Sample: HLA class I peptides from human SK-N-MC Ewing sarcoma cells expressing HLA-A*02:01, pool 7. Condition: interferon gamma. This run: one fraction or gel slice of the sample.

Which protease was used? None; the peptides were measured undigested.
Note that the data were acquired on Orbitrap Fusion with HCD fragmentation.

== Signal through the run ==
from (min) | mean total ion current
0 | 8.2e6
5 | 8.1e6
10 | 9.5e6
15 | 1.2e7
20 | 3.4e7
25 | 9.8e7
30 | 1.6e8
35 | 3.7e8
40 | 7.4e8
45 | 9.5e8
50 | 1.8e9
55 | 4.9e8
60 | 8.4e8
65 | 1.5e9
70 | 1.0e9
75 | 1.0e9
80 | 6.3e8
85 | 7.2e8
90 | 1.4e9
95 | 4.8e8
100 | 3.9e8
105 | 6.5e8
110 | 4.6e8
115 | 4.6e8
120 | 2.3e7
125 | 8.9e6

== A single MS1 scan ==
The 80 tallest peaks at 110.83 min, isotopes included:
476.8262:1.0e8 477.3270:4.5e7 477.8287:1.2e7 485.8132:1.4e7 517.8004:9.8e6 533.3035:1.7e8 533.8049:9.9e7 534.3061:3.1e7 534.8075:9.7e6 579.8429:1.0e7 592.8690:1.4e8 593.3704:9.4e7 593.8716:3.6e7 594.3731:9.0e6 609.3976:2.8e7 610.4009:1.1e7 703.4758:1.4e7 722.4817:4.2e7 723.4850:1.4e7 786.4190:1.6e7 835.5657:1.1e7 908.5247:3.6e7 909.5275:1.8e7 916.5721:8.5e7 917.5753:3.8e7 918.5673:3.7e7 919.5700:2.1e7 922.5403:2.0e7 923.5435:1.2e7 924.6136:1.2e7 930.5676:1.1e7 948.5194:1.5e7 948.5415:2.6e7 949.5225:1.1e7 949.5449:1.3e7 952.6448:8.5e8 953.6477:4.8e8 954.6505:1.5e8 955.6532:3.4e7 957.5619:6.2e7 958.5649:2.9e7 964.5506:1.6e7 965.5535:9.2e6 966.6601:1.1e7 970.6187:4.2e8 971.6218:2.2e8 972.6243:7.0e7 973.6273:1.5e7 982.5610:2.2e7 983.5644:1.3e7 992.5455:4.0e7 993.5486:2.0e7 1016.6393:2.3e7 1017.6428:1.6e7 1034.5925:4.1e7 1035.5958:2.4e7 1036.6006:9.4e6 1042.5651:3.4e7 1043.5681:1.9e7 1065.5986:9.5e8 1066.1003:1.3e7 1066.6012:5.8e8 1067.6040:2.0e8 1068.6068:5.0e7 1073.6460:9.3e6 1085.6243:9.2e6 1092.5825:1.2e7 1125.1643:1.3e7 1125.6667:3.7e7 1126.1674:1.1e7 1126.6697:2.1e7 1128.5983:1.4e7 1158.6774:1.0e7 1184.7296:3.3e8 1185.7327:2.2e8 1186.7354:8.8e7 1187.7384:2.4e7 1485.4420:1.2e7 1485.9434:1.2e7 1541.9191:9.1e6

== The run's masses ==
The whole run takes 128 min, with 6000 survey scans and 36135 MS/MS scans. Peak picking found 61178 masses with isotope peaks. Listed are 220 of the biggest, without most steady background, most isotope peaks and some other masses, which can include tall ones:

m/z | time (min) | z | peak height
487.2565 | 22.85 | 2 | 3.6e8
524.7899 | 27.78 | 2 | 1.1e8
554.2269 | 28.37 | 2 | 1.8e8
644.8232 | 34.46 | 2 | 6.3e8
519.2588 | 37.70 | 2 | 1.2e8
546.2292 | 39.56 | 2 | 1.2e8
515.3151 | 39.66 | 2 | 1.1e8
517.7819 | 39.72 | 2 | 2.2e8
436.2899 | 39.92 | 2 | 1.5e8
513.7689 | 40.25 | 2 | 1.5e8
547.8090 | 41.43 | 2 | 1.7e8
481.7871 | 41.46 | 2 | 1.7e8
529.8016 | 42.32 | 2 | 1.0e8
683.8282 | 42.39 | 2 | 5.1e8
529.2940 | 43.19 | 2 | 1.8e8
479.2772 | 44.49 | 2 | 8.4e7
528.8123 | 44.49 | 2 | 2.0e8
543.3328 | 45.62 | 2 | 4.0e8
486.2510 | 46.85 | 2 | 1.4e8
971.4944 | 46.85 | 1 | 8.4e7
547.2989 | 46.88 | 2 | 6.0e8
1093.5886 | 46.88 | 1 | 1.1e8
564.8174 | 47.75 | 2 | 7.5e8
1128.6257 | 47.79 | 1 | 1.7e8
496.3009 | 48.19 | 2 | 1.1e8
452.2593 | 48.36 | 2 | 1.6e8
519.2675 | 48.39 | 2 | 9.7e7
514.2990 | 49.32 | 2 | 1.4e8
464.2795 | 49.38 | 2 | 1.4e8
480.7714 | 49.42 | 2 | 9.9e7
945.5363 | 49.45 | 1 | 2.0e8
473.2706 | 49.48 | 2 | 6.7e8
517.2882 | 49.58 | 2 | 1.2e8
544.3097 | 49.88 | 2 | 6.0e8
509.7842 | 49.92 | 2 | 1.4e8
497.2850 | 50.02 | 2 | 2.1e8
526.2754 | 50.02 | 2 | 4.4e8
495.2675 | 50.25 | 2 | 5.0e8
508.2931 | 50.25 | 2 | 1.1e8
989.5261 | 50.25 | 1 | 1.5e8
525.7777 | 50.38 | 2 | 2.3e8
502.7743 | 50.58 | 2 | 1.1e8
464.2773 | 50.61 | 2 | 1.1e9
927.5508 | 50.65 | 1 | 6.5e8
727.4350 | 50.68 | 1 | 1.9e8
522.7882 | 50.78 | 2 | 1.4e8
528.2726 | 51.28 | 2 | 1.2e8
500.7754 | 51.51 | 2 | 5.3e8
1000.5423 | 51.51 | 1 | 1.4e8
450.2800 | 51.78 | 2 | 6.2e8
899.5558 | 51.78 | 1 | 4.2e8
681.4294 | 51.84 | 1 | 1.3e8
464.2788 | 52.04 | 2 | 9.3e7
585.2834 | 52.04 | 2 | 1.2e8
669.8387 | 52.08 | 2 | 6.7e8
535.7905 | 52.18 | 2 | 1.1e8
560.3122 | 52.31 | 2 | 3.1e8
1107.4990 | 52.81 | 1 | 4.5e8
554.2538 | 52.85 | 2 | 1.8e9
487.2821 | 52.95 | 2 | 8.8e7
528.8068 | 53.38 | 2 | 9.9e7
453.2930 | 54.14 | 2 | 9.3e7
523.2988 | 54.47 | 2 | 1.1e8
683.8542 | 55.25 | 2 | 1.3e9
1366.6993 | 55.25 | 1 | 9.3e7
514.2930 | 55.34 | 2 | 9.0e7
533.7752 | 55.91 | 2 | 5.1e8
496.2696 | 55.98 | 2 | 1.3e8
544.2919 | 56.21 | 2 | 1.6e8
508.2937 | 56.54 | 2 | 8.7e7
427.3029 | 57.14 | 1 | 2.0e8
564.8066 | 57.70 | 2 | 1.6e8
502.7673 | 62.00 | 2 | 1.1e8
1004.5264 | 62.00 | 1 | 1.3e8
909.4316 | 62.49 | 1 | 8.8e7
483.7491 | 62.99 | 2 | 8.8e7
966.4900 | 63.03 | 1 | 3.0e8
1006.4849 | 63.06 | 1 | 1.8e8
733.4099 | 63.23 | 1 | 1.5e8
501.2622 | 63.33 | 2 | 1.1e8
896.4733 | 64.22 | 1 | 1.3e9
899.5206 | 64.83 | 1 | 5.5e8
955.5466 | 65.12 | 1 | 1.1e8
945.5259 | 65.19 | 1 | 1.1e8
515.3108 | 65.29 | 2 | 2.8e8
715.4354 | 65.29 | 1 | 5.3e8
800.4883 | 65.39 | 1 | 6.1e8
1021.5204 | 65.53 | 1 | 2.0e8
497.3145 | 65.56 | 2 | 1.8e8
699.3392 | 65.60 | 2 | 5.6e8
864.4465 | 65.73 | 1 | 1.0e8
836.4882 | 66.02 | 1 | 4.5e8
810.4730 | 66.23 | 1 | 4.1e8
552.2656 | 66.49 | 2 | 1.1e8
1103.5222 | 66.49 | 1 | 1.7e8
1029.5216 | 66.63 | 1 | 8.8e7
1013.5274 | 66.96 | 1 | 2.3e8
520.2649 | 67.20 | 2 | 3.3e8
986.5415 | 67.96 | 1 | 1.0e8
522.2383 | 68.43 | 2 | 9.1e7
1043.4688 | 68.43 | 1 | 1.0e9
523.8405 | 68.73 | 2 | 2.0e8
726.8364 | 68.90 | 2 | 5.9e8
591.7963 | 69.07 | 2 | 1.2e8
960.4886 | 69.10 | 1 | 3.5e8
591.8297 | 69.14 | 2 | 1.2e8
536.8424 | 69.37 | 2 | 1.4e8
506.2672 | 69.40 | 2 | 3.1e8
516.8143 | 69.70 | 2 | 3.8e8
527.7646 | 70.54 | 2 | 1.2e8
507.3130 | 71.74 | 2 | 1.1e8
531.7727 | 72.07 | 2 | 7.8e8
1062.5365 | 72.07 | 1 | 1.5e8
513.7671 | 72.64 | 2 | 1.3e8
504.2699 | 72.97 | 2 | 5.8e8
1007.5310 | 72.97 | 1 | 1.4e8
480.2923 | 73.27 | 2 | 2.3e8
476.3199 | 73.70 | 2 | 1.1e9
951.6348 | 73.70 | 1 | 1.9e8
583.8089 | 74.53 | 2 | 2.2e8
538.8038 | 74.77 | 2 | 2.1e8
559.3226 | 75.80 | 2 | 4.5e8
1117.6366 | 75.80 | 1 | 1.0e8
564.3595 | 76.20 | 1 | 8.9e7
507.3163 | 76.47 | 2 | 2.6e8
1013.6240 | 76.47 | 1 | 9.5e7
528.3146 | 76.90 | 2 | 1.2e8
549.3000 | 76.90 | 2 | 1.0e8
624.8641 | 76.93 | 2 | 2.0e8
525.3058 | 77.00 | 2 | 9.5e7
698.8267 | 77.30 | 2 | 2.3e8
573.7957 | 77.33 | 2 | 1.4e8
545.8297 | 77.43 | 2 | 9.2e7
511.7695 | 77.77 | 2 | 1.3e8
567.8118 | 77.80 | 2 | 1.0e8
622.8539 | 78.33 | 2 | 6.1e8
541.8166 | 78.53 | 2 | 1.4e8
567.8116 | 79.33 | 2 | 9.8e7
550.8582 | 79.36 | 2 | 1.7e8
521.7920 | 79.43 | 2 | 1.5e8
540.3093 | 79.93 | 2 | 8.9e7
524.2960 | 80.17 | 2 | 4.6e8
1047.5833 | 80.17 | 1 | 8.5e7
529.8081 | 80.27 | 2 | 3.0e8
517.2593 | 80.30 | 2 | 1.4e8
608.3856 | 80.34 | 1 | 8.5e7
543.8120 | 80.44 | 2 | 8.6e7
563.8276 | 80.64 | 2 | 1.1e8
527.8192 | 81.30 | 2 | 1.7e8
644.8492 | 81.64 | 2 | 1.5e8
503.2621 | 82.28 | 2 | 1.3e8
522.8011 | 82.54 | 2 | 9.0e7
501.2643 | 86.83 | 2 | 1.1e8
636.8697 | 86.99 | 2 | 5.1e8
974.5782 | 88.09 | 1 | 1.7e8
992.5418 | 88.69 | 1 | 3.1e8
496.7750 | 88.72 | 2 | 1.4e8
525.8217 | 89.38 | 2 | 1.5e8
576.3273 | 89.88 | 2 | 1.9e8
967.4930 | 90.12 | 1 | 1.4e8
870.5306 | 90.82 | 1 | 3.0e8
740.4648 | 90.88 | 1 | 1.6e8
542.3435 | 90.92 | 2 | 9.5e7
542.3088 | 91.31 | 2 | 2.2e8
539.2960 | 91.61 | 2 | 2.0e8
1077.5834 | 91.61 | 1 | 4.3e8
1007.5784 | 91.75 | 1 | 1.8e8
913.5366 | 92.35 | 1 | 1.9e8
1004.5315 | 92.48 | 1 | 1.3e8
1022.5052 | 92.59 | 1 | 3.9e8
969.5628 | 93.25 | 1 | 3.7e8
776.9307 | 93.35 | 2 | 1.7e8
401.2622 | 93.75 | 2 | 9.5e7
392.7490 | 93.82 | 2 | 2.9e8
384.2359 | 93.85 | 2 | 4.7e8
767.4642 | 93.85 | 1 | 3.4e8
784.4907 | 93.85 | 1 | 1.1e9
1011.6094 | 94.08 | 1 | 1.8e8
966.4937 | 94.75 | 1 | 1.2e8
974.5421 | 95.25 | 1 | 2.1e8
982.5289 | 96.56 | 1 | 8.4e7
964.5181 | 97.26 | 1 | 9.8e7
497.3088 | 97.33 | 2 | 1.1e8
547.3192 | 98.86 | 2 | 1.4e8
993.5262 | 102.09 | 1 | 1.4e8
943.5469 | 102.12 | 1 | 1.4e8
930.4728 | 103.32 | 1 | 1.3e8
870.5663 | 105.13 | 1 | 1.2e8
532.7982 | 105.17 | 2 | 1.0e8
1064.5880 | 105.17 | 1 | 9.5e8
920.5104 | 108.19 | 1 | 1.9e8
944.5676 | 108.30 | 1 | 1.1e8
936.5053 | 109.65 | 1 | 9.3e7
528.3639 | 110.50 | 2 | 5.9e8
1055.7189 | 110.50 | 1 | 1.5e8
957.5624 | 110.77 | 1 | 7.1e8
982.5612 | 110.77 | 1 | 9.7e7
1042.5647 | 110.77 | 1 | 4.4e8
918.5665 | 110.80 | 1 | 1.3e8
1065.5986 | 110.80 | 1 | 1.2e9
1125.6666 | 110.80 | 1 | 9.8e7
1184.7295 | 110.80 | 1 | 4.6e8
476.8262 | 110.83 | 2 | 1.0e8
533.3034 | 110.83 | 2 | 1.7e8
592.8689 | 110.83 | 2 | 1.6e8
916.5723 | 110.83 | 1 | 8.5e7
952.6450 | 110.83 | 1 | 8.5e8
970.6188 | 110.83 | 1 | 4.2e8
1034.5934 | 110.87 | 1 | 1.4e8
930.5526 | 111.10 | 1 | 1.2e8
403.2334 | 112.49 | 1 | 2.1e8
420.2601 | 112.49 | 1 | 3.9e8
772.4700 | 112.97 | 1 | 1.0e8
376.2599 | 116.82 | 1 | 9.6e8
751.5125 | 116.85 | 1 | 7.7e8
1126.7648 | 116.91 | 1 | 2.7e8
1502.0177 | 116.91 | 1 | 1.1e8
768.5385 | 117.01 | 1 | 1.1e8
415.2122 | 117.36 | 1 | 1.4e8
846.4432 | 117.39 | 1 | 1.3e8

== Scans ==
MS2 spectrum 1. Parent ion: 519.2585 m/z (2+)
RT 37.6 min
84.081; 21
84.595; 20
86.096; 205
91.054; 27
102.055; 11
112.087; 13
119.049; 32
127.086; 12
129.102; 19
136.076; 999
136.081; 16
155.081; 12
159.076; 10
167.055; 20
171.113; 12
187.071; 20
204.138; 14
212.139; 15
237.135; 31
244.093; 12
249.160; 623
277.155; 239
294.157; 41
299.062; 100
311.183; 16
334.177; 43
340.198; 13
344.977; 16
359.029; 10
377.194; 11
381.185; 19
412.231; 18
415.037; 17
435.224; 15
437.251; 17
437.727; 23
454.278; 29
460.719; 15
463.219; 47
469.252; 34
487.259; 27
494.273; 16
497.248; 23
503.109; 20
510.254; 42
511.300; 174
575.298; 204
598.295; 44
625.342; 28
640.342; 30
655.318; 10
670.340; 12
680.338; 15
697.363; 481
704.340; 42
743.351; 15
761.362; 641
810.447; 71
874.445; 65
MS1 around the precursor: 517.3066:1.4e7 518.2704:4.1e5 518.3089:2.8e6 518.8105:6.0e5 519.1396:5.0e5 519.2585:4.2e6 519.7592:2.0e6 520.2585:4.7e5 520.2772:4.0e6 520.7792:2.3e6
Rank 1: YLGEGPRM[+15.9949]V
ID confidence: 0.99
Interpreted peaks:
y5	575.298
y6	704.340
y7	761.362
y7^2	381.185
y8	874.445
y8^2	437.727
b2	277.155
b3	334.177
b4	463.219
b8^2	460.719
y4-CH4SO	454.278
y5-CH4SO	511.300
y6-CH4SO	640.342
y7-CH4SO	697.363
y7-H2O	743.351
y8-CH4SO	810.447
a2	249.160
a4	435.224
p-CH4SO^2	487.259
p-H2O^2	510.254
int. GP-CO	127.086
int. GP	155.081
int. GE-CO	159.076
int. LG	171.113
int. GE	187.071
int. GEG	244.093
int. GPR	311.183
imm L/I	86.096
imm E	102.055
imm R-NH3	112.087
imm Y	136.076

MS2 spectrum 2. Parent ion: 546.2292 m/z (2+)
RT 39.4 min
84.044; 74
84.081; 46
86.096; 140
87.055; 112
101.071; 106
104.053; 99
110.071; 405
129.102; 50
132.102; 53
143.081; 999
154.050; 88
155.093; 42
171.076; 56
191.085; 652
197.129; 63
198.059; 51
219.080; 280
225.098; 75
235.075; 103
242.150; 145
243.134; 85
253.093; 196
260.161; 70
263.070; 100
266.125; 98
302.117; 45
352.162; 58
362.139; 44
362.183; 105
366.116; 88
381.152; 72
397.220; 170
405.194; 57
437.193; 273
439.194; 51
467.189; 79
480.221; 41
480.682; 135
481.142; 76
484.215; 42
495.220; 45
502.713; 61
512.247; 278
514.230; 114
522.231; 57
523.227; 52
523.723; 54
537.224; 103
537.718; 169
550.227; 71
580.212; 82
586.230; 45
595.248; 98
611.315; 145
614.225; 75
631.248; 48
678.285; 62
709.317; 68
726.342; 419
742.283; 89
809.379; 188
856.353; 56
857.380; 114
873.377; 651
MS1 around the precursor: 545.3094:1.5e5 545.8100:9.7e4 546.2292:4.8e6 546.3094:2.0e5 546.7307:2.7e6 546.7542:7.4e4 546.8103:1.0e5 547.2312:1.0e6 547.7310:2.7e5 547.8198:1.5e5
Rank 1: SMM[+15.9949]DVDHQI
ID confidence: 0.99
Interpreted peaks:
y1	132.102
y2	260.161
y3	397.220
y4	512.247
y5	611.315
y6	726.342
y7	873.377
y7^2	437.193
y8^2	502.713
b2	219.080
b3	366.116
b4	481.142
b5	580.212
b8^2	480.682
y2-H2O	242.150
y2-NH3	243.134
y4-NH3	495.220
y6-NH3	709.317
y7-CH4SO	809.379
y7-NH3	856.353
y7-CH4SO^2	405.194
b3-CH4SO	302.117
a2	191.085
p-CH4SO^2	514.230
p-H2O^2	537.224
p-NH3^2	537.718
int. DH-CO	225.098
int. M[+15.9949]D-CO	235.075
int. DH	253.093
int. M[+15.9949]D	263.070
int. HQ	266.125
int. VDH	352.162
int. M[+15.9949]DV	362.139
int. DHQ	381.152
int. DVDH	467.189
int. VDHQ	480.221
imm Q-NH3	84.044
imm L/I	86.096
imm Q	101.071
imm M	104.053
imm H	110.071

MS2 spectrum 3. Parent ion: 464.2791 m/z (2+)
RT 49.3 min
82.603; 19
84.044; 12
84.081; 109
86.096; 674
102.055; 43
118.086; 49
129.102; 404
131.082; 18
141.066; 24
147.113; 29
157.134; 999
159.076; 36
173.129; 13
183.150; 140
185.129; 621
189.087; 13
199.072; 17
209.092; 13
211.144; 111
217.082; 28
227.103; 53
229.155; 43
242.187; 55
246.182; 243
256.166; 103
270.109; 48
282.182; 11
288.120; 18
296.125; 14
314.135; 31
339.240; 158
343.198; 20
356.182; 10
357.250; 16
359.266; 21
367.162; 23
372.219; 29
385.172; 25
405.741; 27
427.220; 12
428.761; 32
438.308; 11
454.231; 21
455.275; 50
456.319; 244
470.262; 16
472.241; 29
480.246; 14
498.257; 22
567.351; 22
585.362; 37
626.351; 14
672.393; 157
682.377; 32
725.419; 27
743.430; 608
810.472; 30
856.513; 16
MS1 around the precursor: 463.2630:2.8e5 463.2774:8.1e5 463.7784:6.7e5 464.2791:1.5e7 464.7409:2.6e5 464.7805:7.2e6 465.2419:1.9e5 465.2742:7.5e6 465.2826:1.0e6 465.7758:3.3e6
Rank 1: ALASEPLKV
ID confidence: 0.99
Interpreted peaks:
y1	118.086
y2	246.182
y3	359.266
y4	456.319
y5	585.362
y6	672.393
y7	743.430
y7^2	372.219
y8	856.513
y8^2	428.761
b2	185.129
b3	256.166
b4	343.198
b5	472.241
b7	682.377
b8	810.472
b8^2	405.741
y2-NH3	229.155
y4-H2O	438.308
y5-H2O	567.351
y7-H2O	725.419
b5-H2O	454.231
a2	157.134
p-H2O^2	455.275
int. AS-CO	131.082
int. AS-H2O	141.066
int. AS	159.076
int. PL-CO	183.150
int. SE-CO	189.087
int. SE-H2O	199.072
int. EP-H2O	209.092
int. PL	211.144
int. SE	217.082
int. EP	227.103
int. LK	242.187
int. ASE-H2O	270.109
int. ASE	288.120
int. SEP-H2O	296.125
int. SEP	314.135
int. PLK	339.240
int. ASEP	385.172
int. SEPL	427.220
imm E-H2O	84.044
imm K-NH3	84.081
imm L/I	86.096
imm E	102.055

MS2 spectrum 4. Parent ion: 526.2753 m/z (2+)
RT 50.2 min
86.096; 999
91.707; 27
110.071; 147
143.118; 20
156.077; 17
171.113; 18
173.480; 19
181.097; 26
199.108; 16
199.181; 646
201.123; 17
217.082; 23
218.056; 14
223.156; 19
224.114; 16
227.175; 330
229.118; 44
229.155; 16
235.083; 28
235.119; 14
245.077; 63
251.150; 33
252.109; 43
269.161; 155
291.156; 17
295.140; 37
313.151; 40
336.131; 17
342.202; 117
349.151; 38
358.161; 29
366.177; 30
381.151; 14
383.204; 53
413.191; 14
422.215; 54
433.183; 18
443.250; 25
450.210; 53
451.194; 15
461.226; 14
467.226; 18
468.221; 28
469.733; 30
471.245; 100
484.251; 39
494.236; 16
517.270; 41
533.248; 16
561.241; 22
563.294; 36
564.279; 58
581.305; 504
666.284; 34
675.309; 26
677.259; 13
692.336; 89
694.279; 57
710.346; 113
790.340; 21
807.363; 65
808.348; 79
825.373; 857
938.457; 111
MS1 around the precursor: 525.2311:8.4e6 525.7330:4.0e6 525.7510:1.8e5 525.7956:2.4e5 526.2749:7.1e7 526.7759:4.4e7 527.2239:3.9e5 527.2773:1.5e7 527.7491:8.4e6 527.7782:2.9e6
Rank 1: LLDEPTNHL
ID confidence: 0.50
Other possibilities: ILDEPTNHL [0.50]
Interpreted peaks for the first candidate:
y2	269.161
y3	383.204
y4	484.251
y5	581.305
y5^2	291.156
y6	710.346
y7	825.373
y7^2	413.191
y8	938.457
y8^2	469.733
b2	227.175
b3	342.202
b4	471.245
y2-H2O	251.150
y3-NH3	366.177
y4-NH3	467.226
y5-H2O	563.294
y5-NH3	564.279
y6-H2O	692.336
y7-H2O	807.363
y7-NH3	808.348
a2	199.181
a4	443.250
p-H2O^2	517.270
int. PT-CO	171.113
int. PT-H2O	181.097
int. PT	199.108
int. LD-CO	201.123
int. DE-CO	217.082
int. NH-CO	224.114
int. LD	229.118
int. DE	245.077
int. NH	252.109
int. PTN-H2O	295.140
int. PTN	313.151
int. LDE	358.161
int. PTNH	450.210
imm L/I	86.096
imm H	110.071

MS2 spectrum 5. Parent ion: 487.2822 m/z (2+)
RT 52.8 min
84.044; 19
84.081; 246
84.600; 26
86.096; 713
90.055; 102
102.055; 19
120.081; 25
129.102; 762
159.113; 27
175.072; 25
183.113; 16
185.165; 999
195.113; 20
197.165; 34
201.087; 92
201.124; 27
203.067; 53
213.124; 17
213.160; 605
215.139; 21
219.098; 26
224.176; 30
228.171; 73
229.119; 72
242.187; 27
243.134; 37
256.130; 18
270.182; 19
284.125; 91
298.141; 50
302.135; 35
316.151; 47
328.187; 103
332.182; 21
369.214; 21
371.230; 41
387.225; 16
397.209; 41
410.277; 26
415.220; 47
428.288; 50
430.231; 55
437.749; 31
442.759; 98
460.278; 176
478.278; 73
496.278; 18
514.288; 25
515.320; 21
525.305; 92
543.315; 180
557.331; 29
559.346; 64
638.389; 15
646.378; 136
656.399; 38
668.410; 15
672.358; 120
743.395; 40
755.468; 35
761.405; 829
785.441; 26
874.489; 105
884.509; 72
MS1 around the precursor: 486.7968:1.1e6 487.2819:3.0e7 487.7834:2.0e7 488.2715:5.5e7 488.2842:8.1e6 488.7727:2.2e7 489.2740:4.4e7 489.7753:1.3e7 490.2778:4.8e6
Rank 1: VLDSVKLEA
ID confidence: 0.99
Interpreted peaks:
y1	90.055
y2	219.098
y3	332.182
y4	460.278
y5	559.346
y6	646.378
y7	761.405
y8	874.489
y8^2	437.749
b2	213.160
b3	328.187
b4	415.220
b5	514.288
b7	755.468
b8	884.509
b8^2	442.759
y2-H2O	201.087
y7-H2O	743.395
b4-H2O	397.209
b5-H2O	496.278
a2	185.165
a4	387.225
p-H2O^2	478.278
int. DS-CO	175.072
int. LD-CO	201.124
int. DS	203.067
int. LE-CO	215.139
int. VK	228.171
int. LD	229.119
int. KL	242.187
int. LE	243.134
int. DSV-H2O	284.125
int. LDS-H2O	298.141
int. DSV	302.135
int. LDS	316.151
int. KLE	371.230
int. SVKL	428.288
int. DSVK	430.231
imm E-H2O	84.044
imm K-NH3	84.081
imm L/I	86.096
imm E	102.055

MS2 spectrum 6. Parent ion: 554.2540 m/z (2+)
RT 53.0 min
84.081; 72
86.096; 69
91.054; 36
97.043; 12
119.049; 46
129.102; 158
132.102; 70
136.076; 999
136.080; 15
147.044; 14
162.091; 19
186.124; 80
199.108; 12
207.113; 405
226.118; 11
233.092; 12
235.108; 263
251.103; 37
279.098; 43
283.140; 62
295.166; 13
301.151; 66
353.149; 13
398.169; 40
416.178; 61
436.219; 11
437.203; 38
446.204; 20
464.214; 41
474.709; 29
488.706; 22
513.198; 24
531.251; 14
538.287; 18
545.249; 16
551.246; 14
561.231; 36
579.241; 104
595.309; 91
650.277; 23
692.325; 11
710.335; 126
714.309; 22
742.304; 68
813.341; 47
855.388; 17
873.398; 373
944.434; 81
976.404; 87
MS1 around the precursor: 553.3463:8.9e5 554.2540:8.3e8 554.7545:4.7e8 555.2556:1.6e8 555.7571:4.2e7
Rank 1: YAYDGKDYI
ID confidence: 0.70
Other possibilities: YAYDGKDYL [0.30]
Interpreted peaks for the first candidate:
y1	132.102
y2	295.166
y4	538.287
y5	595.309
y6	710.335
y7	873.398
y7^2	437.203
y8	944.434
b2	235.108
b3	398.169
b4	513.198
b7	813.341
b8	976.404
b8^2	488.706
y6-H2O	692.325
y7-H2O	855.388
a2	207.113
p-H2O^2	545.249
int. GK	186.124
int. YD-CO	251.103
int. YD	279.098
int. DGK	301.151
int. DGKD	416.178
int. YDGK	464.214
imm K-NH3	84.081
imm L/I	86.096
imm Y	136.076

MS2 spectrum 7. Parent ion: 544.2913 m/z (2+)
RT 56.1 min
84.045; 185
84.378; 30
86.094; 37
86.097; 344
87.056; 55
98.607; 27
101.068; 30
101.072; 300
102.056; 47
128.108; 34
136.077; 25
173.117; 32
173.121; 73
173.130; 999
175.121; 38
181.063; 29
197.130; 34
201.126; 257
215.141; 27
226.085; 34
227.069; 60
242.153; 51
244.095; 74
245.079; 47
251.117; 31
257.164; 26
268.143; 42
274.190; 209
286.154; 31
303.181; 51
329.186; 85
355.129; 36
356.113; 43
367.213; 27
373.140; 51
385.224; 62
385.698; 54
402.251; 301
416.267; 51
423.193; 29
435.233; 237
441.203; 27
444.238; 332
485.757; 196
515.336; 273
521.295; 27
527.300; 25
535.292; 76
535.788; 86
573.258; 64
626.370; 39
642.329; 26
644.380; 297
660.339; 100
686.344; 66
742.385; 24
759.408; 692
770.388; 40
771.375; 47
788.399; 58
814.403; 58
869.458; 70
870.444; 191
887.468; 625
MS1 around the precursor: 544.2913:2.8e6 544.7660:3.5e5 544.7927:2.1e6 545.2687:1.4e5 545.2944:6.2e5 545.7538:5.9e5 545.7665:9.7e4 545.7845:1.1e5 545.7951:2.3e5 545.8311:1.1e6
Rank 1: SLQDEIQRV
ID confidence: 0.99
Interpreted peaks:
y2	274.190
y3	402.251
y4	515.336
y5	644.380
y6	759.408
y7	887.468
y7^2	444.238
b2	201.126
b3	329.186
b5	573.258
b6	686.344
b7	814.403
b8^2	485.757
y2-NH3	257.164
y3-NH3	385.224
y5-H2O	626.370
y6-NH3	742.385
y7-H2O	869.458
y7-NH3	870.444
y7-H2O^2	435.233
a2	173.130
p-H2O^2	535.292
p-NH3^2	535.788
int. DE-H2O	227.069
int. LQ	242.153
int. QD	244.095
int. DE	245.079
int. QDE-H2O	355.129
int. QDE	373.140
int. EIQR	527.300
imm E-H2O	84.045
imm L/I	86.097
imm Q	101.072
imm E	102.056

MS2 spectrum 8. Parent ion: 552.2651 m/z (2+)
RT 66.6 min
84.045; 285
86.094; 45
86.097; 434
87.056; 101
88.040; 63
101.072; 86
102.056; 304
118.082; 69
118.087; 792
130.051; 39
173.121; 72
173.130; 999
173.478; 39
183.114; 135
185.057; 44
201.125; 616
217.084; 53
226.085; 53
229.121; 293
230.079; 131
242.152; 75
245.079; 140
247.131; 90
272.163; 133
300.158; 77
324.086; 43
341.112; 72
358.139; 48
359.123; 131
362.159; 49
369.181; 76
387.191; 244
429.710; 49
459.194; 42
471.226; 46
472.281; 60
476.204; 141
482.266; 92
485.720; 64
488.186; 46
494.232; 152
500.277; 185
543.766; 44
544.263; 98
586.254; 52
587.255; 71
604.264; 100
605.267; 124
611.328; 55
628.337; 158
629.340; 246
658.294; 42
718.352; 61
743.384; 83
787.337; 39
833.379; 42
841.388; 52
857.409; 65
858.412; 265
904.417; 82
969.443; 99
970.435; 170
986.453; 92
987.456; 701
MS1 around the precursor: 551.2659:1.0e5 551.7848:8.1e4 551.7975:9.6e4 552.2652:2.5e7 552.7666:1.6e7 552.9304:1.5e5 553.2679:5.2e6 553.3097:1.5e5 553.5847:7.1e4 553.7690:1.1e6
Rank 1: SLADLQNDEV
ID confidence: 0.99
Interpreted peaks:
y1	118.087
y2	247.131
y3	362.159
y4	476.204
y5	604.264
b2	201.125
b3	272.163
b4	387.191
b5	500.277
b6	628.337
b8	857.409
b9	986.453
y2-H2O	229.121
y5-H2O	586.254
b2-H2O	183.114
b4-H2O	369.181
b5-H2O	482.266
a2	173.130
a5	472.281
int. DE-CO	217.084
int. ND	230.079
int. LQ	242.152
int. DE	245.079
int. LAD	300.158
int. NDE-H2O	341.112
int. QND	358.139
int. NDE	359.123
int. DLQN	471.226
imm E-H2O	84.045
imm L/I	86.097
imm N	87.056
imm D	88.040
imm Q	101.072
imm E	102.056

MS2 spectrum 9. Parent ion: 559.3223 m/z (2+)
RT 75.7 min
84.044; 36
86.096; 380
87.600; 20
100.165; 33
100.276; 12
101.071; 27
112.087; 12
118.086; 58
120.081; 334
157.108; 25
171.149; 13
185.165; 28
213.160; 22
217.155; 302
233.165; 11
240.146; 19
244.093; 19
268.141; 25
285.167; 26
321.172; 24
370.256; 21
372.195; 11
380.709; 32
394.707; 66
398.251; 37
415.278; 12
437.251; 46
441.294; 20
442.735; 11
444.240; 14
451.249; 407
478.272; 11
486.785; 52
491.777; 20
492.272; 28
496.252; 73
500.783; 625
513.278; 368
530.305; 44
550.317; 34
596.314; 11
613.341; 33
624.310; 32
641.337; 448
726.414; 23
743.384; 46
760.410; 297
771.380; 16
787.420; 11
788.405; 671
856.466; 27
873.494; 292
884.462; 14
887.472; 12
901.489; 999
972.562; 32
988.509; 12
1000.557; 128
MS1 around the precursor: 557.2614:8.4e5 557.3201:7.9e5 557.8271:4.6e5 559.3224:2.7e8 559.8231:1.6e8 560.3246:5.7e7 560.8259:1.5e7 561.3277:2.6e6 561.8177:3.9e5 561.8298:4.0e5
Rank 1: RQIDQFLVV
ID confidence: 0.99
Interpreted peaks:
y1	118.086
y2	217.155
b2	285.167
b3	398.251
b4	513.278
b5	641.337
b5^2	321.172
b6	788.405
b6^2	394.707
b7	901.489
b7^2	451.249
b8	1000.557
b8^2	500.783
b2-NH3	268.141
b4-NH3	496.252
b5-NH3	624.310
b6-NH3	771.380
b7-NH3	884.462
b7-NH3^2	442.735
b8-H2O^2	491.777
b8-NH3^2	492.272
a3	370.256
a5	613.341
a6	760.410
a7	873.494
a8	972.562
p-H2O^2	550.317
int. LV-CO	185.165
int. LV	213.160
int. DQ	244.093
imm Q-NH3	84.044
imm L/I	86.096
imm Q	101.071
imm R-NH3	112.087
imm F	120.081

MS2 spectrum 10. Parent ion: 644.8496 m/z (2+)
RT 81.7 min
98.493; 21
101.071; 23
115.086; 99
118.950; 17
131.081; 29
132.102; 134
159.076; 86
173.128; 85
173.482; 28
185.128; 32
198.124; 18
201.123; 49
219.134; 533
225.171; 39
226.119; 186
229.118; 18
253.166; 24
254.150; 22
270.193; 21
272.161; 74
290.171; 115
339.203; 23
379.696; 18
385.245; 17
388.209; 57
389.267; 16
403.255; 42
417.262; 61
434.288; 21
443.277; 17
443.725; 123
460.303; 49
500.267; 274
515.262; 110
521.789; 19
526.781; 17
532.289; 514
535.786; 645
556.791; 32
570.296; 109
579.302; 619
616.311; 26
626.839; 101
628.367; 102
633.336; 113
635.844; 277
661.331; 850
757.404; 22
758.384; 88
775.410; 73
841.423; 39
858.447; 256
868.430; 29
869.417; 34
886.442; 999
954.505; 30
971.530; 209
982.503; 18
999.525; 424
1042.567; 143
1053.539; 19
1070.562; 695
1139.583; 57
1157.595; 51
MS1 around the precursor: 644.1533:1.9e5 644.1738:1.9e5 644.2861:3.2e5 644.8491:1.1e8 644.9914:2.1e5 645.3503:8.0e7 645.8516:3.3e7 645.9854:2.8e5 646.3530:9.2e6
Rank 1: RLFDEPQLASL
ID confidence: 0.99
Interpreted peaks:
y1	132.102
y2	219.134
y3	290.171
y4	403.255
y6	628.367
y7	757.404
b2	270.193
b3	417.262
b4	532.289
b5	661.331
b6	758.384
b6^2	379.696
b7	886.442
b7^2	443.725
b8	999.525
b8^2	500.267
b9	1070.562
b9^2	535.786
b10	1157.595
b10^2	579.302
y2-H2O	201.123
y3-H2O	272.161
y4-H2O	385.245
b2-NH3	253.166
b4-NH3	515.262
b7-H2O	868.430
b7-NH3	869.417
b8-NH3	982.503
b9-NH3	1053.539
b9-H2O^2	526.781
b10-H2O	1139.583
b10-H2O^2	570.296
a3	389.267
a5	633.336
a7	858.447
a8	971.530
a9	1042.567
p-H2O^2	635.844
int. AS-CO	131.081
int. AS	159.076
int. LA	185.128
int. PQ-CO	198.124
int. PQ	226.119
int. PQL	339.203
imm Q	101.071

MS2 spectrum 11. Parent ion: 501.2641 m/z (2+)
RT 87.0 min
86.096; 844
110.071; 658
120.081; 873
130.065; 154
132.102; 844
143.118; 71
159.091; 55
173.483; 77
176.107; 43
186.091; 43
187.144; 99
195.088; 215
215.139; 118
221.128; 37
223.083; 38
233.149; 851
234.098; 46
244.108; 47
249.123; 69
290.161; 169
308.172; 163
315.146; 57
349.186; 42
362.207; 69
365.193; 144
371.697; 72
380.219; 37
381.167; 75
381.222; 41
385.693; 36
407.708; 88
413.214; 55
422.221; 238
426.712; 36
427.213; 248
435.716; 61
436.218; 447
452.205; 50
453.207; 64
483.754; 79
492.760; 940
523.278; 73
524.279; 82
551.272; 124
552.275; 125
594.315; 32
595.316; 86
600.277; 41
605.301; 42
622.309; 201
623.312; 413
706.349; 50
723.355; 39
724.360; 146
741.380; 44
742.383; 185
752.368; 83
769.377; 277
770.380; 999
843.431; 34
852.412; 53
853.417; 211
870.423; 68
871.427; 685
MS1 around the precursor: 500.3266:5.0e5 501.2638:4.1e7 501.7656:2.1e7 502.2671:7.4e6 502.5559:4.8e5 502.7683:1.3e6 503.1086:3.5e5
Rank 1: GLHGWAFTL
ID confidence: 0.99
Interpreted peaks:
y1	132.102
y2	233.149
y3	380.219
b3	308.172
b4	365.193
b5	551.272
b6	622.309
b7	769.377
b8	870.423
b8^2	435.716
y2-H2O	215.139
y3-H2O	362.207
b3-H2O	290.161
b8-H2O	852.412
b8-H2O^2	426.712
a2	143.118
a5	523.278
a6	594.315
a7	741.380
int. HG	195.088
int. FT-CO	221.128
int. GW	244.108
int. FT	249.123
int. GWA	315.146
int. HGW	381.167
int. HGWA	452.205
imm L/I	86.096
imm H	110.071
imm F	120.081
imm W	159.091

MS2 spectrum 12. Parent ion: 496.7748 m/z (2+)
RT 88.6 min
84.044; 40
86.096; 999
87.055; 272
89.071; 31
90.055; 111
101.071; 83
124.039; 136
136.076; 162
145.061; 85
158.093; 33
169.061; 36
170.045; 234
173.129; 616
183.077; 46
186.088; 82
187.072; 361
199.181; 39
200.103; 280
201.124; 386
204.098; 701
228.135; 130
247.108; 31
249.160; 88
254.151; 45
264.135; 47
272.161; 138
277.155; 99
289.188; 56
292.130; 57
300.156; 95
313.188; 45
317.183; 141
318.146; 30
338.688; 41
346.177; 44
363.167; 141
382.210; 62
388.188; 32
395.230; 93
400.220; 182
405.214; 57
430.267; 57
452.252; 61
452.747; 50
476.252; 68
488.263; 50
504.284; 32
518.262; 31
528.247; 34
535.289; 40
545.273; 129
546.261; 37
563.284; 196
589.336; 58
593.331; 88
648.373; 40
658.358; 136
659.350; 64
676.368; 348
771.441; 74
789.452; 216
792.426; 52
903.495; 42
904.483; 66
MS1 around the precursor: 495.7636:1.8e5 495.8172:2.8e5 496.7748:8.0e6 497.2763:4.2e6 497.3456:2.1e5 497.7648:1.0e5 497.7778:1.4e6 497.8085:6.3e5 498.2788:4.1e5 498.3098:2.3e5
Rank 1: SLAQYLINA
ID confidence: 0.99
Interpreted peaks:
y1	90.055
y2	204.098
y3	317.183
y4	430.267
y5	593.331
y7	792.426
b2	201.124
b3	272.161
b4	400.220
b5	563.284
b6	676.368
b7	789.452
b8	903.495
y2-H2O	186.088
y2-NH3	187.072
y3-NH3	300.156
b3-H2O	254.151
b4-H2O	382.210
b5-H2O	545.273
b5-NH3	546.261
b6-H2O	658.358
b7-H2O	771.441
a2	173.129
a5	535.289
a6	648.373
p-NH3^2	488.263
int. AQ	200.103
int. IN	228.135
int. YL-CO	249.160
int. QY-CO	264.135
int. YL	277.155
int. QY	292.130
int. LAQ	313.188
int. AQY	363.167
int. QYL	405.214
int. LAQY	476.252
int. YLIN	504.284
imm Q-NH3	84.044
imm L/I	86.096
imm N	87.055
imm Q	101.071
imm Y	136.076

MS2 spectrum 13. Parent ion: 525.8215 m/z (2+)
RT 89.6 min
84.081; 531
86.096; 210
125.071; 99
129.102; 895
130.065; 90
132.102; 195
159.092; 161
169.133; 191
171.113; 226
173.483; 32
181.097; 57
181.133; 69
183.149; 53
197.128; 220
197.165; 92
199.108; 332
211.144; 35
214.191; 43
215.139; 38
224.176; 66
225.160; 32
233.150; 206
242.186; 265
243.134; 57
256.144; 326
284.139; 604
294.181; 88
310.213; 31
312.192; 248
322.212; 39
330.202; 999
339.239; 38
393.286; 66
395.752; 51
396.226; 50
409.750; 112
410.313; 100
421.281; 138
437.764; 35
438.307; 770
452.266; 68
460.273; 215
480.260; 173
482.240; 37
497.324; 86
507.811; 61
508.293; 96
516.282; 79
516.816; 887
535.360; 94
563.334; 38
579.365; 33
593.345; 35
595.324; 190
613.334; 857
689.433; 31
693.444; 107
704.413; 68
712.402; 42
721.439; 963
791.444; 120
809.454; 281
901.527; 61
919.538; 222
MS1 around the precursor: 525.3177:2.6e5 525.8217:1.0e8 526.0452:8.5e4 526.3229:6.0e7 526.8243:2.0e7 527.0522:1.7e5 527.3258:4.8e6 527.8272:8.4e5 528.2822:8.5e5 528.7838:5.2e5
Rank 1: KLPVPWPTL
ID confidence: 0.99
Interpreted peaks:
y1	132.102
y2	233.150
y3	330.202
y4	516.282
y5	613.334
y6	712.402
y7	809.454
b2	242.186
b3	339.239
b4	438.307
b5	535.360
b6	721.439
b7^2	409.750
b8	919.538
b8^2	460.273
y2-H2O	215.139
y3-H2O	312.192
y5-H2O	595.324
y7-H2O	791.444
b2-H2O	224.176
b2-NH3	225.160
b3-NH3	322.212
b4-NH3	421.281
b4-NH3^2	211.144
b6-NH3	704.413
b8-H2O	901.527
a2	214.191
a4	410.313
a6	693.444
p-H2O^2	516.816
int. PV-CO	169.133
int. PT-CO	171.113
int. PT-H2O	181.097
int. PV	197.128
int. PT	199.108
int. PW-CO	256.144
int. PW	284.139
int. PVP	294.181
int. LPV	310.213
int. PVPW	480.260
int. PWPT	482.240
imm K-NH3	84.081
imm L/I	86.096
imm W	159.092

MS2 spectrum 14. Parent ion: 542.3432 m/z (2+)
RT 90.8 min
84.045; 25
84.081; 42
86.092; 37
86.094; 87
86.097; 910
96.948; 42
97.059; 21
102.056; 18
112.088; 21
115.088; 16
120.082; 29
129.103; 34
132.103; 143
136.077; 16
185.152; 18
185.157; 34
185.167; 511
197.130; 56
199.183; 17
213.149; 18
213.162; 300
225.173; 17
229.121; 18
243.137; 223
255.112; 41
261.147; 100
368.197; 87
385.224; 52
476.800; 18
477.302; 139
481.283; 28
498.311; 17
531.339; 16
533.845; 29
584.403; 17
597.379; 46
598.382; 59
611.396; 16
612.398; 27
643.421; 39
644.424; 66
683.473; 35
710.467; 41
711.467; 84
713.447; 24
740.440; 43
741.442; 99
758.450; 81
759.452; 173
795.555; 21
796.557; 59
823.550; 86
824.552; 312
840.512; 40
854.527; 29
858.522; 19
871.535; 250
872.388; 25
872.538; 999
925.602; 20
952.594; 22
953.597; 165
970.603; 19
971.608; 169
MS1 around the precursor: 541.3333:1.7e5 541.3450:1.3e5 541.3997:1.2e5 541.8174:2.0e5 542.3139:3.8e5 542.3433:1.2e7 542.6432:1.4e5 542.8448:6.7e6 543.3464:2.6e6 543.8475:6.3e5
Rank 1: IVLDRLIEL
ID confidence: 0.99
Interpreted peaks:
y1	132.103
y2	261.147
y5	643.421
y6	758.450
y7	871.535
y8	970.603
b2	213.162
b5	597.379
b6	710.467
b7	823.550
b8	952.594
b8^2	476.800
y2-H2O	243.137
y6-H2O	740.440
a2	185.167
a7	795.555
int. LD	229.121
int. LDR	385.224
int. LDRL	498.311
imm E-H2O	84.045
imm L/I	86.097
imm E	102.056
imm R-NH3	112.088

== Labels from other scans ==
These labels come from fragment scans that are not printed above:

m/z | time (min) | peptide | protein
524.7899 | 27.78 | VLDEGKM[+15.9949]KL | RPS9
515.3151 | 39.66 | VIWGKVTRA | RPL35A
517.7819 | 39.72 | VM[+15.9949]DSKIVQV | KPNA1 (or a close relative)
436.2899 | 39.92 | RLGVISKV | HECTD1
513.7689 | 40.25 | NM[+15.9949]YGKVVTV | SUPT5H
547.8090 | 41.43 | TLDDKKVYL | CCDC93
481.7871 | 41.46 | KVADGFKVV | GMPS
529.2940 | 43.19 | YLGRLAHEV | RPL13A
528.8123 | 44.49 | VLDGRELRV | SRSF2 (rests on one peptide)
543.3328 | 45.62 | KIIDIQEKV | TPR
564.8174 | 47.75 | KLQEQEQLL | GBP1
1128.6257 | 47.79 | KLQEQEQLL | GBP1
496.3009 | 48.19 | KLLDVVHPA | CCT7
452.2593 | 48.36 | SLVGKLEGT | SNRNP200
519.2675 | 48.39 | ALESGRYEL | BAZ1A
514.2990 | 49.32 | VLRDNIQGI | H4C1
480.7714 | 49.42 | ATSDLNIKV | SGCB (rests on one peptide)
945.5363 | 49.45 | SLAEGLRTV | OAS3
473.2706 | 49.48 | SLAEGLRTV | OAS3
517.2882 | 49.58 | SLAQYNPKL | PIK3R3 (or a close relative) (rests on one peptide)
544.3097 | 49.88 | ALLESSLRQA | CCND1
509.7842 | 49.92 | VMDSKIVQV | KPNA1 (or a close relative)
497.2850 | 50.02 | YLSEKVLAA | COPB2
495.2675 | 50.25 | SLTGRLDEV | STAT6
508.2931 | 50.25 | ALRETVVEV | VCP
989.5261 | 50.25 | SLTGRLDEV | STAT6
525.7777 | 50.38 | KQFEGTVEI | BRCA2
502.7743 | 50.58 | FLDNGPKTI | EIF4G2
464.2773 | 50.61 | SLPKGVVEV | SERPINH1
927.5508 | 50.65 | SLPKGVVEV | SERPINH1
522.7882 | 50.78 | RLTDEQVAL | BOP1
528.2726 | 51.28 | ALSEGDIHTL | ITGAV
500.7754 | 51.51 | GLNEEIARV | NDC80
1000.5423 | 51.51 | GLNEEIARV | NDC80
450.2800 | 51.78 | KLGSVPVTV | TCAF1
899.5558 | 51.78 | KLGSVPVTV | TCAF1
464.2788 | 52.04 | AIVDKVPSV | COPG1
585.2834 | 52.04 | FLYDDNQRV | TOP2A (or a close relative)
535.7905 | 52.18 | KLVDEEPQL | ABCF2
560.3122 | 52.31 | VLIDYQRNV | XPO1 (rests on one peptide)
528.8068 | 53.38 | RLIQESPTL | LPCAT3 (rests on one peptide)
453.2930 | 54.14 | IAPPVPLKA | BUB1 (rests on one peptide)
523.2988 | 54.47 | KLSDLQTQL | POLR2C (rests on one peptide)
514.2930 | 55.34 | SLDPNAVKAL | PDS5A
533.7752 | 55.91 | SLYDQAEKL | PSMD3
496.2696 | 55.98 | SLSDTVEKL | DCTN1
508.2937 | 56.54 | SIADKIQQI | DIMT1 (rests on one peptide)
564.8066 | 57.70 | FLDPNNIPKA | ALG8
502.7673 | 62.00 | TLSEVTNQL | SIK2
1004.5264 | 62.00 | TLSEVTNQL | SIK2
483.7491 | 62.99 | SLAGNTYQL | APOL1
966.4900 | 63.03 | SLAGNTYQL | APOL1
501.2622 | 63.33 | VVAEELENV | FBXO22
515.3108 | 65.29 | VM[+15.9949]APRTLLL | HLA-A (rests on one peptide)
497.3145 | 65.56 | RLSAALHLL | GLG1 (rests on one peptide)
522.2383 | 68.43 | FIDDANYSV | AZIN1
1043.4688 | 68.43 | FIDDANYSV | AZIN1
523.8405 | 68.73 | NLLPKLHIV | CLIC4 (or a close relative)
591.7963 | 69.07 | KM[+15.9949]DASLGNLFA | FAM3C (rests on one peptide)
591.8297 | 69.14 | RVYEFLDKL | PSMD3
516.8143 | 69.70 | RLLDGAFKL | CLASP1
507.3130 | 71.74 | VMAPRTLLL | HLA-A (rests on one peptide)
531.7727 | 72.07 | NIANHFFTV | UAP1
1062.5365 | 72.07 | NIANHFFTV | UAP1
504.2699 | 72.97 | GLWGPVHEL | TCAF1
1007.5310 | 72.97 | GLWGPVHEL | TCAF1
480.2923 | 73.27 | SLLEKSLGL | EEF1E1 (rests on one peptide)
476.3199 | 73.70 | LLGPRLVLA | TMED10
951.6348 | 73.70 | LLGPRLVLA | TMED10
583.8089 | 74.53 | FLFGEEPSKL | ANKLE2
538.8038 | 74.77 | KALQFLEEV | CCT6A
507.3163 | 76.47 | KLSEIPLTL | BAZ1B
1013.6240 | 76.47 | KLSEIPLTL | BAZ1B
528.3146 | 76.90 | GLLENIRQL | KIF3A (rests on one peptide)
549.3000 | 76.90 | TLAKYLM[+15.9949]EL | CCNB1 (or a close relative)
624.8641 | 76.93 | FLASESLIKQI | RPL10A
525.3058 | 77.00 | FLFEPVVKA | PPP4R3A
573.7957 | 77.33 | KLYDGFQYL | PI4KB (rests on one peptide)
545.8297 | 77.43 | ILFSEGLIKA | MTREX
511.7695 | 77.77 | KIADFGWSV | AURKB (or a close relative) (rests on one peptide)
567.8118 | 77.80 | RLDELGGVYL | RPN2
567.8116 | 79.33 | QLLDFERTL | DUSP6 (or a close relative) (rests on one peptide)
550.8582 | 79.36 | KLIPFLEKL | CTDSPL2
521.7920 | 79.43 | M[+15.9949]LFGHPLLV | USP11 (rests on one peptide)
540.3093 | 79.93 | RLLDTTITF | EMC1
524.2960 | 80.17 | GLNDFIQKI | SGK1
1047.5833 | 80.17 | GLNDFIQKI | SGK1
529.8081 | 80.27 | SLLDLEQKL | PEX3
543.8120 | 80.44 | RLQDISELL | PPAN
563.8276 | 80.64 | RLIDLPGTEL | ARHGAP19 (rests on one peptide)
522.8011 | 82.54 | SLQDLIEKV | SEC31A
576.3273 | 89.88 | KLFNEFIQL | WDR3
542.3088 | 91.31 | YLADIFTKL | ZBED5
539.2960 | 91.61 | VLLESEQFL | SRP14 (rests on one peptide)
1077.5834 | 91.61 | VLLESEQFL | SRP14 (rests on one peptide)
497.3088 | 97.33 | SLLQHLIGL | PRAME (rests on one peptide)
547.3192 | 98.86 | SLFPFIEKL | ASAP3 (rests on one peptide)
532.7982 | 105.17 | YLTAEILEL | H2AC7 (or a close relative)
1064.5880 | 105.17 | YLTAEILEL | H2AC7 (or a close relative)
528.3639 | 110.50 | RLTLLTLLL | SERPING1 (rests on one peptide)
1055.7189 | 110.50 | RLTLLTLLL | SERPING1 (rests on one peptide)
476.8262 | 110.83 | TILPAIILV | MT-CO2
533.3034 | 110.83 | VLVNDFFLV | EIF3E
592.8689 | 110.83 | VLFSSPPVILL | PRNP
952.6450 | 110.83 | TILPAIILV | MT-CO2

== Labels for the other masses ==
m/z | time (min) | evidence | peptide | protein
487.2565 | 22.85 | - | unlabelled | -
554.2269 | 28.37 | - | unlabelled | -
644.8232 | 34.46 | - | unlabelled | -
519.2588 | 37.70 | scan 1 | YLGEGPRM[+15.9949]V | PSMC4
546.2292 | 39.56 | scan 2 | SMM[+15.9949]DVDHQI | CCT5
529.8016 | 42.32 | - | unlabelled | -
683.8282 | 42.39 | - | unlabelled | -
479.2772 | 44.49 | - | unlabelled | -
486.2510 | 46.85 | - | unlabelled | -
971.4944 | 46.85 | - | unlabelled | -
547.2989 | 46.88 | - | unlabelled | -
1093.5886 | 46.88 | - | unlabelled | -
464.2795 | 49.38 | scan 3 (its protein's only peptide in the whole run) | ALASEPLKV | OXR1 (rests on one peptide)
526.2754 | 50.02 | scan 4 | LLDEPTNHL (I or L uncertain) | ABCF3 (or a close relative)
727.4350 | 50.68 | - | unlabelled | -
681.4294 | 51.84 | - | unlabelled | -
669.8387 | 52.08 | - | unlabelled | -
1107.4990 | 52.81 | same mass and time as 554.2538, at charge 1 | YAYDGKDYI (I or L uncertain) | HLA-B (or a close relative)
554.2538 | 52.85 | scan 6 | YAYDGKDYI (I or L uncertain) | HLA-B (or a close relative)
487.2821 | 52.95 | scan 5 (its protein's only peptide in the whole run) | VLDSVKLEA | TBCA (rests on one peptide)
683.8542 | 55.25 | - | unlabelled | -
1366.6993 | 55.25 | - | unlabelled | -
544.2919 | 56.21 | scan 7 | SLQDEIQRV | WDR3
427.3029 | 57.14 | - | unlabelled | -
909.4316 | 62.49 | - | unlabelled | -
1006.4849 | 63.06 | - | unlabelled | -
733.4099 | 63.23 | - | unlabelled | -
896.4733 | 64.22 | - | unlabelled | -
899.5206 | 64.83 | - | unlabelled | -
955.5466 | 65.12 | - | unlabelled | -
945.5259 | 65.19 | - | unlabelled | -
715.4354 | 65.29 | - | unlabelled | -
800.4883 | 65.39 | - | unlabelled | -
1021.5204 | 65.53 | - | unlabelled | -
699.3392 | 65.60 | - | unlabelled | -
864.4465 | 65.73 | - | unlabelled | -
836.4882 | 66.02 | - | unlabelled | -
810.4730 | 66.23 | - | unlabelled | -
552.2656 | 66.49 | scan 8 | SLADLQNDEV | RPS3A
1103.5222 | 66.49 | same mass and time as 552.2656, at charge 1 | SLADLQNDEV | RPS3A
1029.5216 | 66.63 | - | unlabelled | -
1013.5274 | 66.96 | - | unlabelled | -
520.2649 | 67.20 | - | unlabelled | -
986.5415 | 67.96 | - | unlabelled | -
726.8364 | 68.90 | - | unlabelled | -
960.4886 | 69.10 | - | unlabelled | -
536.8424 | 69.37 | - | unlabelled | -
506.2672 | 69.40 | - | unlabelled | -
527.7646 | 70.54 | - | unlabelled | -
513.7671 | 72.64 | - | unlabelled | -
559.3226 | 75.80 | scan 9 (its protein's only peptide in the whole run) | RQIDQFLVV | MTA2 (or a close relative) (rests on one peptide)
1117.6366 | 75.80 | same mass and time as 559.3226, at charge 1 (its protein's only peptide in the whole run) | RQIDQFLVV | MTA2 (or a close relative) (rests on one peptide)
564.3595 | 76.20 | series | likely a PEG-type polymer or detergent, one of a series with steps of C2H4O | -
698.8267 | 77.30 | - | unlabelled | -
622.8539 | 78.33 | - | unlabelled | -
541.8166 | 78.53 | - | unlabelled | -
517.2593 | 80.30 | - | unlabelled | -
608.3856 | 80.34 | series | likely a PEG-type polymer or detergent, one of a series with steps of C2H4O | -
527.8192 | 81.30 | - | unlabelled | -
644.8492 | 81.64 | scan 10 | RLFDEPQLASL | BTBD1 (or a close relative)
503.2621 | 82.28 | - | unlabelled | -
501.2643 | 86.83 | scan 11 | GLHGWAFTL | EEF2
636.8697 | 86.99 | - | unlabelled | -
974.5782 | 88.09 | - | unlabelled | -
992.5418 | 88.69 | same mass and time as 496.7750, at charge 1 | SLAQYLINA | PCBP1 (or a close relative)
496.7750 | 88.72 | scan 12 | SLAQYLINA | PCBP1 (or a close relative)
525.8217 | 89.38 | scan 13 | KLPVPWPTL | GFP
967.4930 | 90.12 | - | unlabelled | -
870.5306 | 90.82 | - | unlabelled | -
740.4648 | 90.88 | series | likely a PEG-type polymer or detergent, one of a series with steps of C2H4O | -
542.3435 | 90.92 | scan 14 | IVLDRLIEL | COPB1
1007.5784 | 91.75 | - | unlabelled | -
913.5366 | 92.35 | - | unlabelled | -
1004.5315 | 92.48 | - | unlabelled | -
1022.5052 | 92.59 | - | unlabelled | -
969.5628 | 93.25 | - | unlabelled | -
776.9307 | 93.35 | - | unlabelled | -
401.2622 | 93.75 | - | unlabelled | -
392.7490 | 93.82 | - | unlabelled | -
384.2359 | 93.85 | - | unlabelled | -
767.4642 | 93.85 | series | likely a PEG-type polymer or detergent, one of a series with steps of C2H4O | -
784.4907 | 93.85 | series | likely a PEG-type polymer or detergent, one of a series with steps of C2H4O | -
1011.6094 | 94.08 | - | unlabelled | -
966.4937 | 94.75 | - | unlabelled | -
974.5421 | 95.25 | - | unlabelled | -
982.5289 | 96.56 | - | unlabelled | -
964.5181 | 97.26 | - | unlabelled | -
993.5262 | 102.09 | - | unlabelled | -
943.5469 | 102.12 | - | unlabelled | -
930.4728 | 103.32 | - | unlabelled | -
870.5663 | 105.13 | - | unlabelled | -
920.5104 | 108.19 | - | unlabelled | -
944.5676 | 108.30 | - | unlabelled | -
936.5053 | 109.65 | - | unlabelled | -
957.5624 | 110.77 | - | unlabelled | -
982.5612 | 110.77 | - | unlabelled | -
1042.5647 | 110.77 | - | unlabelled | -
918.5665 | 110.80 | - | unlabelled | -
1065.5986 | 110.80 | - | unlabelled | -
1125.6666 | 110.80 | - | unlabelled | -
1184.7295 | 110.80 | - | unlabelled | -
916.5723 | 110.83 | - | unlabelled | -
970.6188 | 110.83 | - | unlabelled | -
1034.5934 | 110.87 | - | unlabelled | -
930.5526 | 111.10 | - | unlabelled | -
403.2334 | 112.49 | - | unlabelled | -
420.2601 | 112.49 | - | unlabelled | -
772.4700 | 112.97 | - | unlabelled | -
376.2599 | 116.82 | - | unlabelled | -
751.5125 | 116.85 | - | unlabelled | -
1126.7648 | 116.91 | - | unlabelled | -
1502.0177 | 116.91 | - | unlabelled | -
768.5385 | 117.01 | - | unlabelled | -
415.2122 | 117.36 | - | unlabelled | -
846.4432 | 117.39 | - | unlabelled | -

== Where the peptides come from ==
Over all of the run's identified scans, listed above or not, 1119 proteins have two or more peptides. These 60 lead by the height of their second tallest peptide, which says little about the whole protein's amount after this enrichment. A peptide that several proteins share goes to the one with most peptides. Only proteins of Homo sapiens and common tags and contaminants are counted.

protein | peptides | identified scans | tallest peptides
TRPM8 channel-associated factor 1 (TCAF1, Q9Y4C2) | 5 | 52 | 6.2e8 5.8e8 1.9e6
WD repeat-containing protein 3 (WDR3, Q9UNX4) | 4 | 21 | 1.9e8 1.6e8 5.0e6
26S proteasome non-ATPase regulatory subunit 3 (PSMD3, O43242) | 4 | 23 | 5.1e8 1.2e8 1.6e6
Exosome RNA helicase MTR4 (MTREX, P42285) | 4 | 30 | 9.2e7 7.6e7 4.0e7
Guanylate-binding protein 1 (GBP1, P32455) | 8 | 35 | 7.5e8 7.3e7 9.7e6
2'-5'-oligoadenylate synthase 3 (OAS3, Q9Y6K5) | 3 | 17 | 6.7e8 7.1e7 2.5e5
Nucleoprotein TPR (TPR, P12270) | 6 | 34 | 4.0e8 5.9e7 1.0e7
Cytochrome c oxidase subunit 2 (MT-CO2, P00403) | 3 | 32 | 1.0e8 4.6e7 3.6e7
Ubiquitin carboxyl-terminal hydrolase 7 (USP7, Q93009) | 2 | 14 | 5.4e7 4.6e7
Transcription elongation factor SPT5 (SUPT5H, O00267) | 3 | 14 | 1.5e8 4.2e7 2.1e6
T-complex protein 1 subunit eta (CCT7, Q99832) | 8 | 20 | 1.1e8 4.1e7 2.2e7
Large ribosomal subunit protein uL13 (RPL13A, P40429) | 5 | 22 | 1.8e8 4.0e7 8.6e6
Coiled-coil domain-containing protein 93 (CCDC93, Q567U6) | 4 | 17 | 1.7e8 3.6e7 3.5e7
Mediator of RNA polymerase II transcription subunit 23 (MED23, Q9ULK4) | 7 | 16 | 3.8e7 3.6e7 5.6e6
Chloride intracellular channel protein 4 (CLIC4, Q9Y696) | 4 | 14 | 2.0e8 3.2e7 3.8e6
DNA-dependent protein kinase catalytic subunit (PRKDC, P78527) | 23 | 44 | 3.5e7 3.1e7 1.5e7
Cytoplasmic dynein 1 heavy chain 1 (DYNC1H1, Q14204) | 24 | 43 | 6.6e7 2.8e7 1.4e7
UDP-glucuronosyltransferase 3A2 (UGT3A2, Q3SY77) | 2 | 12 | 3.4e7 2.8e7
Bax inhibitor 1 (TMBIM6, P55061) | 5 | 20 | 5.6e7 2.7e7 2.8e6
E3 ubiquitin-protein ligase HUWE1 (HUWE1, Q7Z6Z7) | 6 | 10 | 2.8e7 2.7e7 4.7e6
Proteasome subunit beta type-2 (PSMB2, P49721) | 4 | 44 | 3.5e8 2.6e7 4.0e6
Serine/threonine-protein kinase SIK2 (SIK2, Q9H0K1) | 3 | 17 | 1.1e8 2.6e7 0
E3 ubiquitin-protein ligase RNF213 (RNF213, Q63HN8) | 13 | 23 | 7.8e7 2.4e7 7.7e6
Elongation factor 2 (EEF2, P13639) | 6 | 17 | 1.1e8 2.4e7 5.9e6
Bromodomain adjacent to zinc finger domain protein 1A (BAZ1A, Q9NRL2) | 3 | 8 | 9.7e7 2.4e7 6.0e5
Ribosomal protein uL30-like (RPL7L1, Q6DKI1) | 2 | 6 | 8.3e7 2.3e7
G2/mitotic-specific cyclin-B1 (CCNB1, P14635) | 6 | 39 | 1.0e8 2.1e7 2.5e6
Suppressor of SWI4 1 homolog (PPAN, Q9NQ55) | 3 | 11 | 8.6e7 2.1e7 0
26S proteasome non-ATPase regulatory subunit 2 (PSMD2, Q13200) | 8 | 19 | 4.9e7 2.0e7 1.1e7
Unconventional myosin-X (MYO10, Q9HD67) | 6 | 12 | 2.3e7 2.0e7 8.4e5
Cytoskeleton-associated protein 5 (CKAP5, Q14008) | 4 | 8 | 4.7e7 1.9e7 1.0e6
Stathmin (STMN1, P16949) | 4 | 17 | 3.8e7 1.8e7 1.3e7
Striatin-4 (STRN4, Q9NRL3) | 2 | 6 | 3.2e7 1.8e7
Importin subunit alpha-5 (KPNA1, P52294) | 3 | 26 | 2.2e8 1.7e7 1.6e7
Transcription initiation factor TFIID subunit 2 (TAF2, Q6P1X5) | 2 | 7 | 6.5e7 1.7e7
Heterogeneous nuclear ribonucleoprotein R (HNRNPR, O43390) | 2 | 4 | 1.7e7 1.7e7
RNA-binding protein 4 (RBM4, Q9BWF3) (or a close relative) | 3 | 17 | 3.0e8 1.6e7 1.0e7
Dolichyl-diphosphooligosaccharide--protein glycosyltransferase subunit 2 (RPN2, P04844) | 7 | 12 | 1.0e8 1.6e7 3.0e6
Kinetochore protein NDC80 homolog (NDC80, O14777) | 2 | 12 | 5.3e8 1.6e7
UDP-N-acetylhexosamine pyrophosphorylase (UAP1, Q16222) | 3 | 25 | 7.8e8 1.5e7 2.2e6
Nesprin-1 (SYNE1, Q8NF91) | 8 | 14 | 2.0e7 1.5e7 7.4e6
Coatomer subunit gamma-1 (COPG1, Q9Y678) | 5 | 14 | 9.3e7 1.5e7 1.0e7
GMP synthase [glutamine-hydrolyzing] (GMPS, P49915) | 3 | 12 | 1.7e8 1.5e7 9.2e5
Intermembrane lipid transfer protein VPS13B (VPS13B, Q7Z7G8) | 6 | 9 | 3.1e7 1.5e7 5.0e6
Serine-protein kinase ATM (ATM, Q13315) | 4 | 9 | 2.4e7 1.5e7 3.6e6
Signal transducer and activator of transcription 1-alpha/beta (STAT1, P42224) | 9 | 21 | 8.0e7 1.4e7 2.8e6
Regulator of nonsense transcripts 1 (UPF1, Q92900) | 6 | 11 | 3.5e7 1.4e7 6.6e6
Serpin H1 (SERPINH1, P50454) | 5 | 42 | 1.1e9 1.3e7 5.5e6
Talin-1 (TLN1, Q9Y490) | 7 | 14 | 4.3e7 1.3e7 4.3e6
Ankyrin repeat domain-containing protein 17 (ANKRD17, O75179) | 5 | 8 | 1.7e7 1.3e7 6.2e6
F-box only protein 22 (FBXO22, Q8NEZ5) | 2 | 8 | 1.1e8 1.3e7
E3 ubiquitin-protein ligase UBR4 (UBR4, Q5T4S7) | 6 | 13 | 1.6e7 1.2e7 3.9e6
Polyadenylate-binding protein 1 (PABPC1, P11940) (or a close relative) | 3 | 11 | 3.1e7 1.2e7 5.7e5
Eukaryotic translation initiation factor 3 subunit E (EIF3E, P60228) | 3 | 11 | 1.7e8 1.2e7 6.4e5
Splicing factor 3B subunit 1 (SF3B1, O75533) | 7 | 10 | 1.9e7 1.2e7 2.2e6
Cleavage and polyadenylation specificity factor subunit 3 (CPSF3, Q9UKF6) | 2 | 9 | 1.9e7 1.2e7
DNA mismatch repair protein Msh2 (MSH2, P43246) | 3 | 7 | 1.4e7 1.2e7 1.1e6
Conserved oligomeric Golgi complex subunit 3 (COG3, Q96JB2) | 3 | 6 | 1.6e7 1.2e7 1.4e6
Histone H3.3 (H3-3A, P84243) (or a close relative) | 2 | 4 | 2.5e7 1.2e7
HLA class I histocompatibility antigen, B alpha chain (HLA-B, P01889) | 11 | 55 | 1.8e9 1.1e7 8.8e6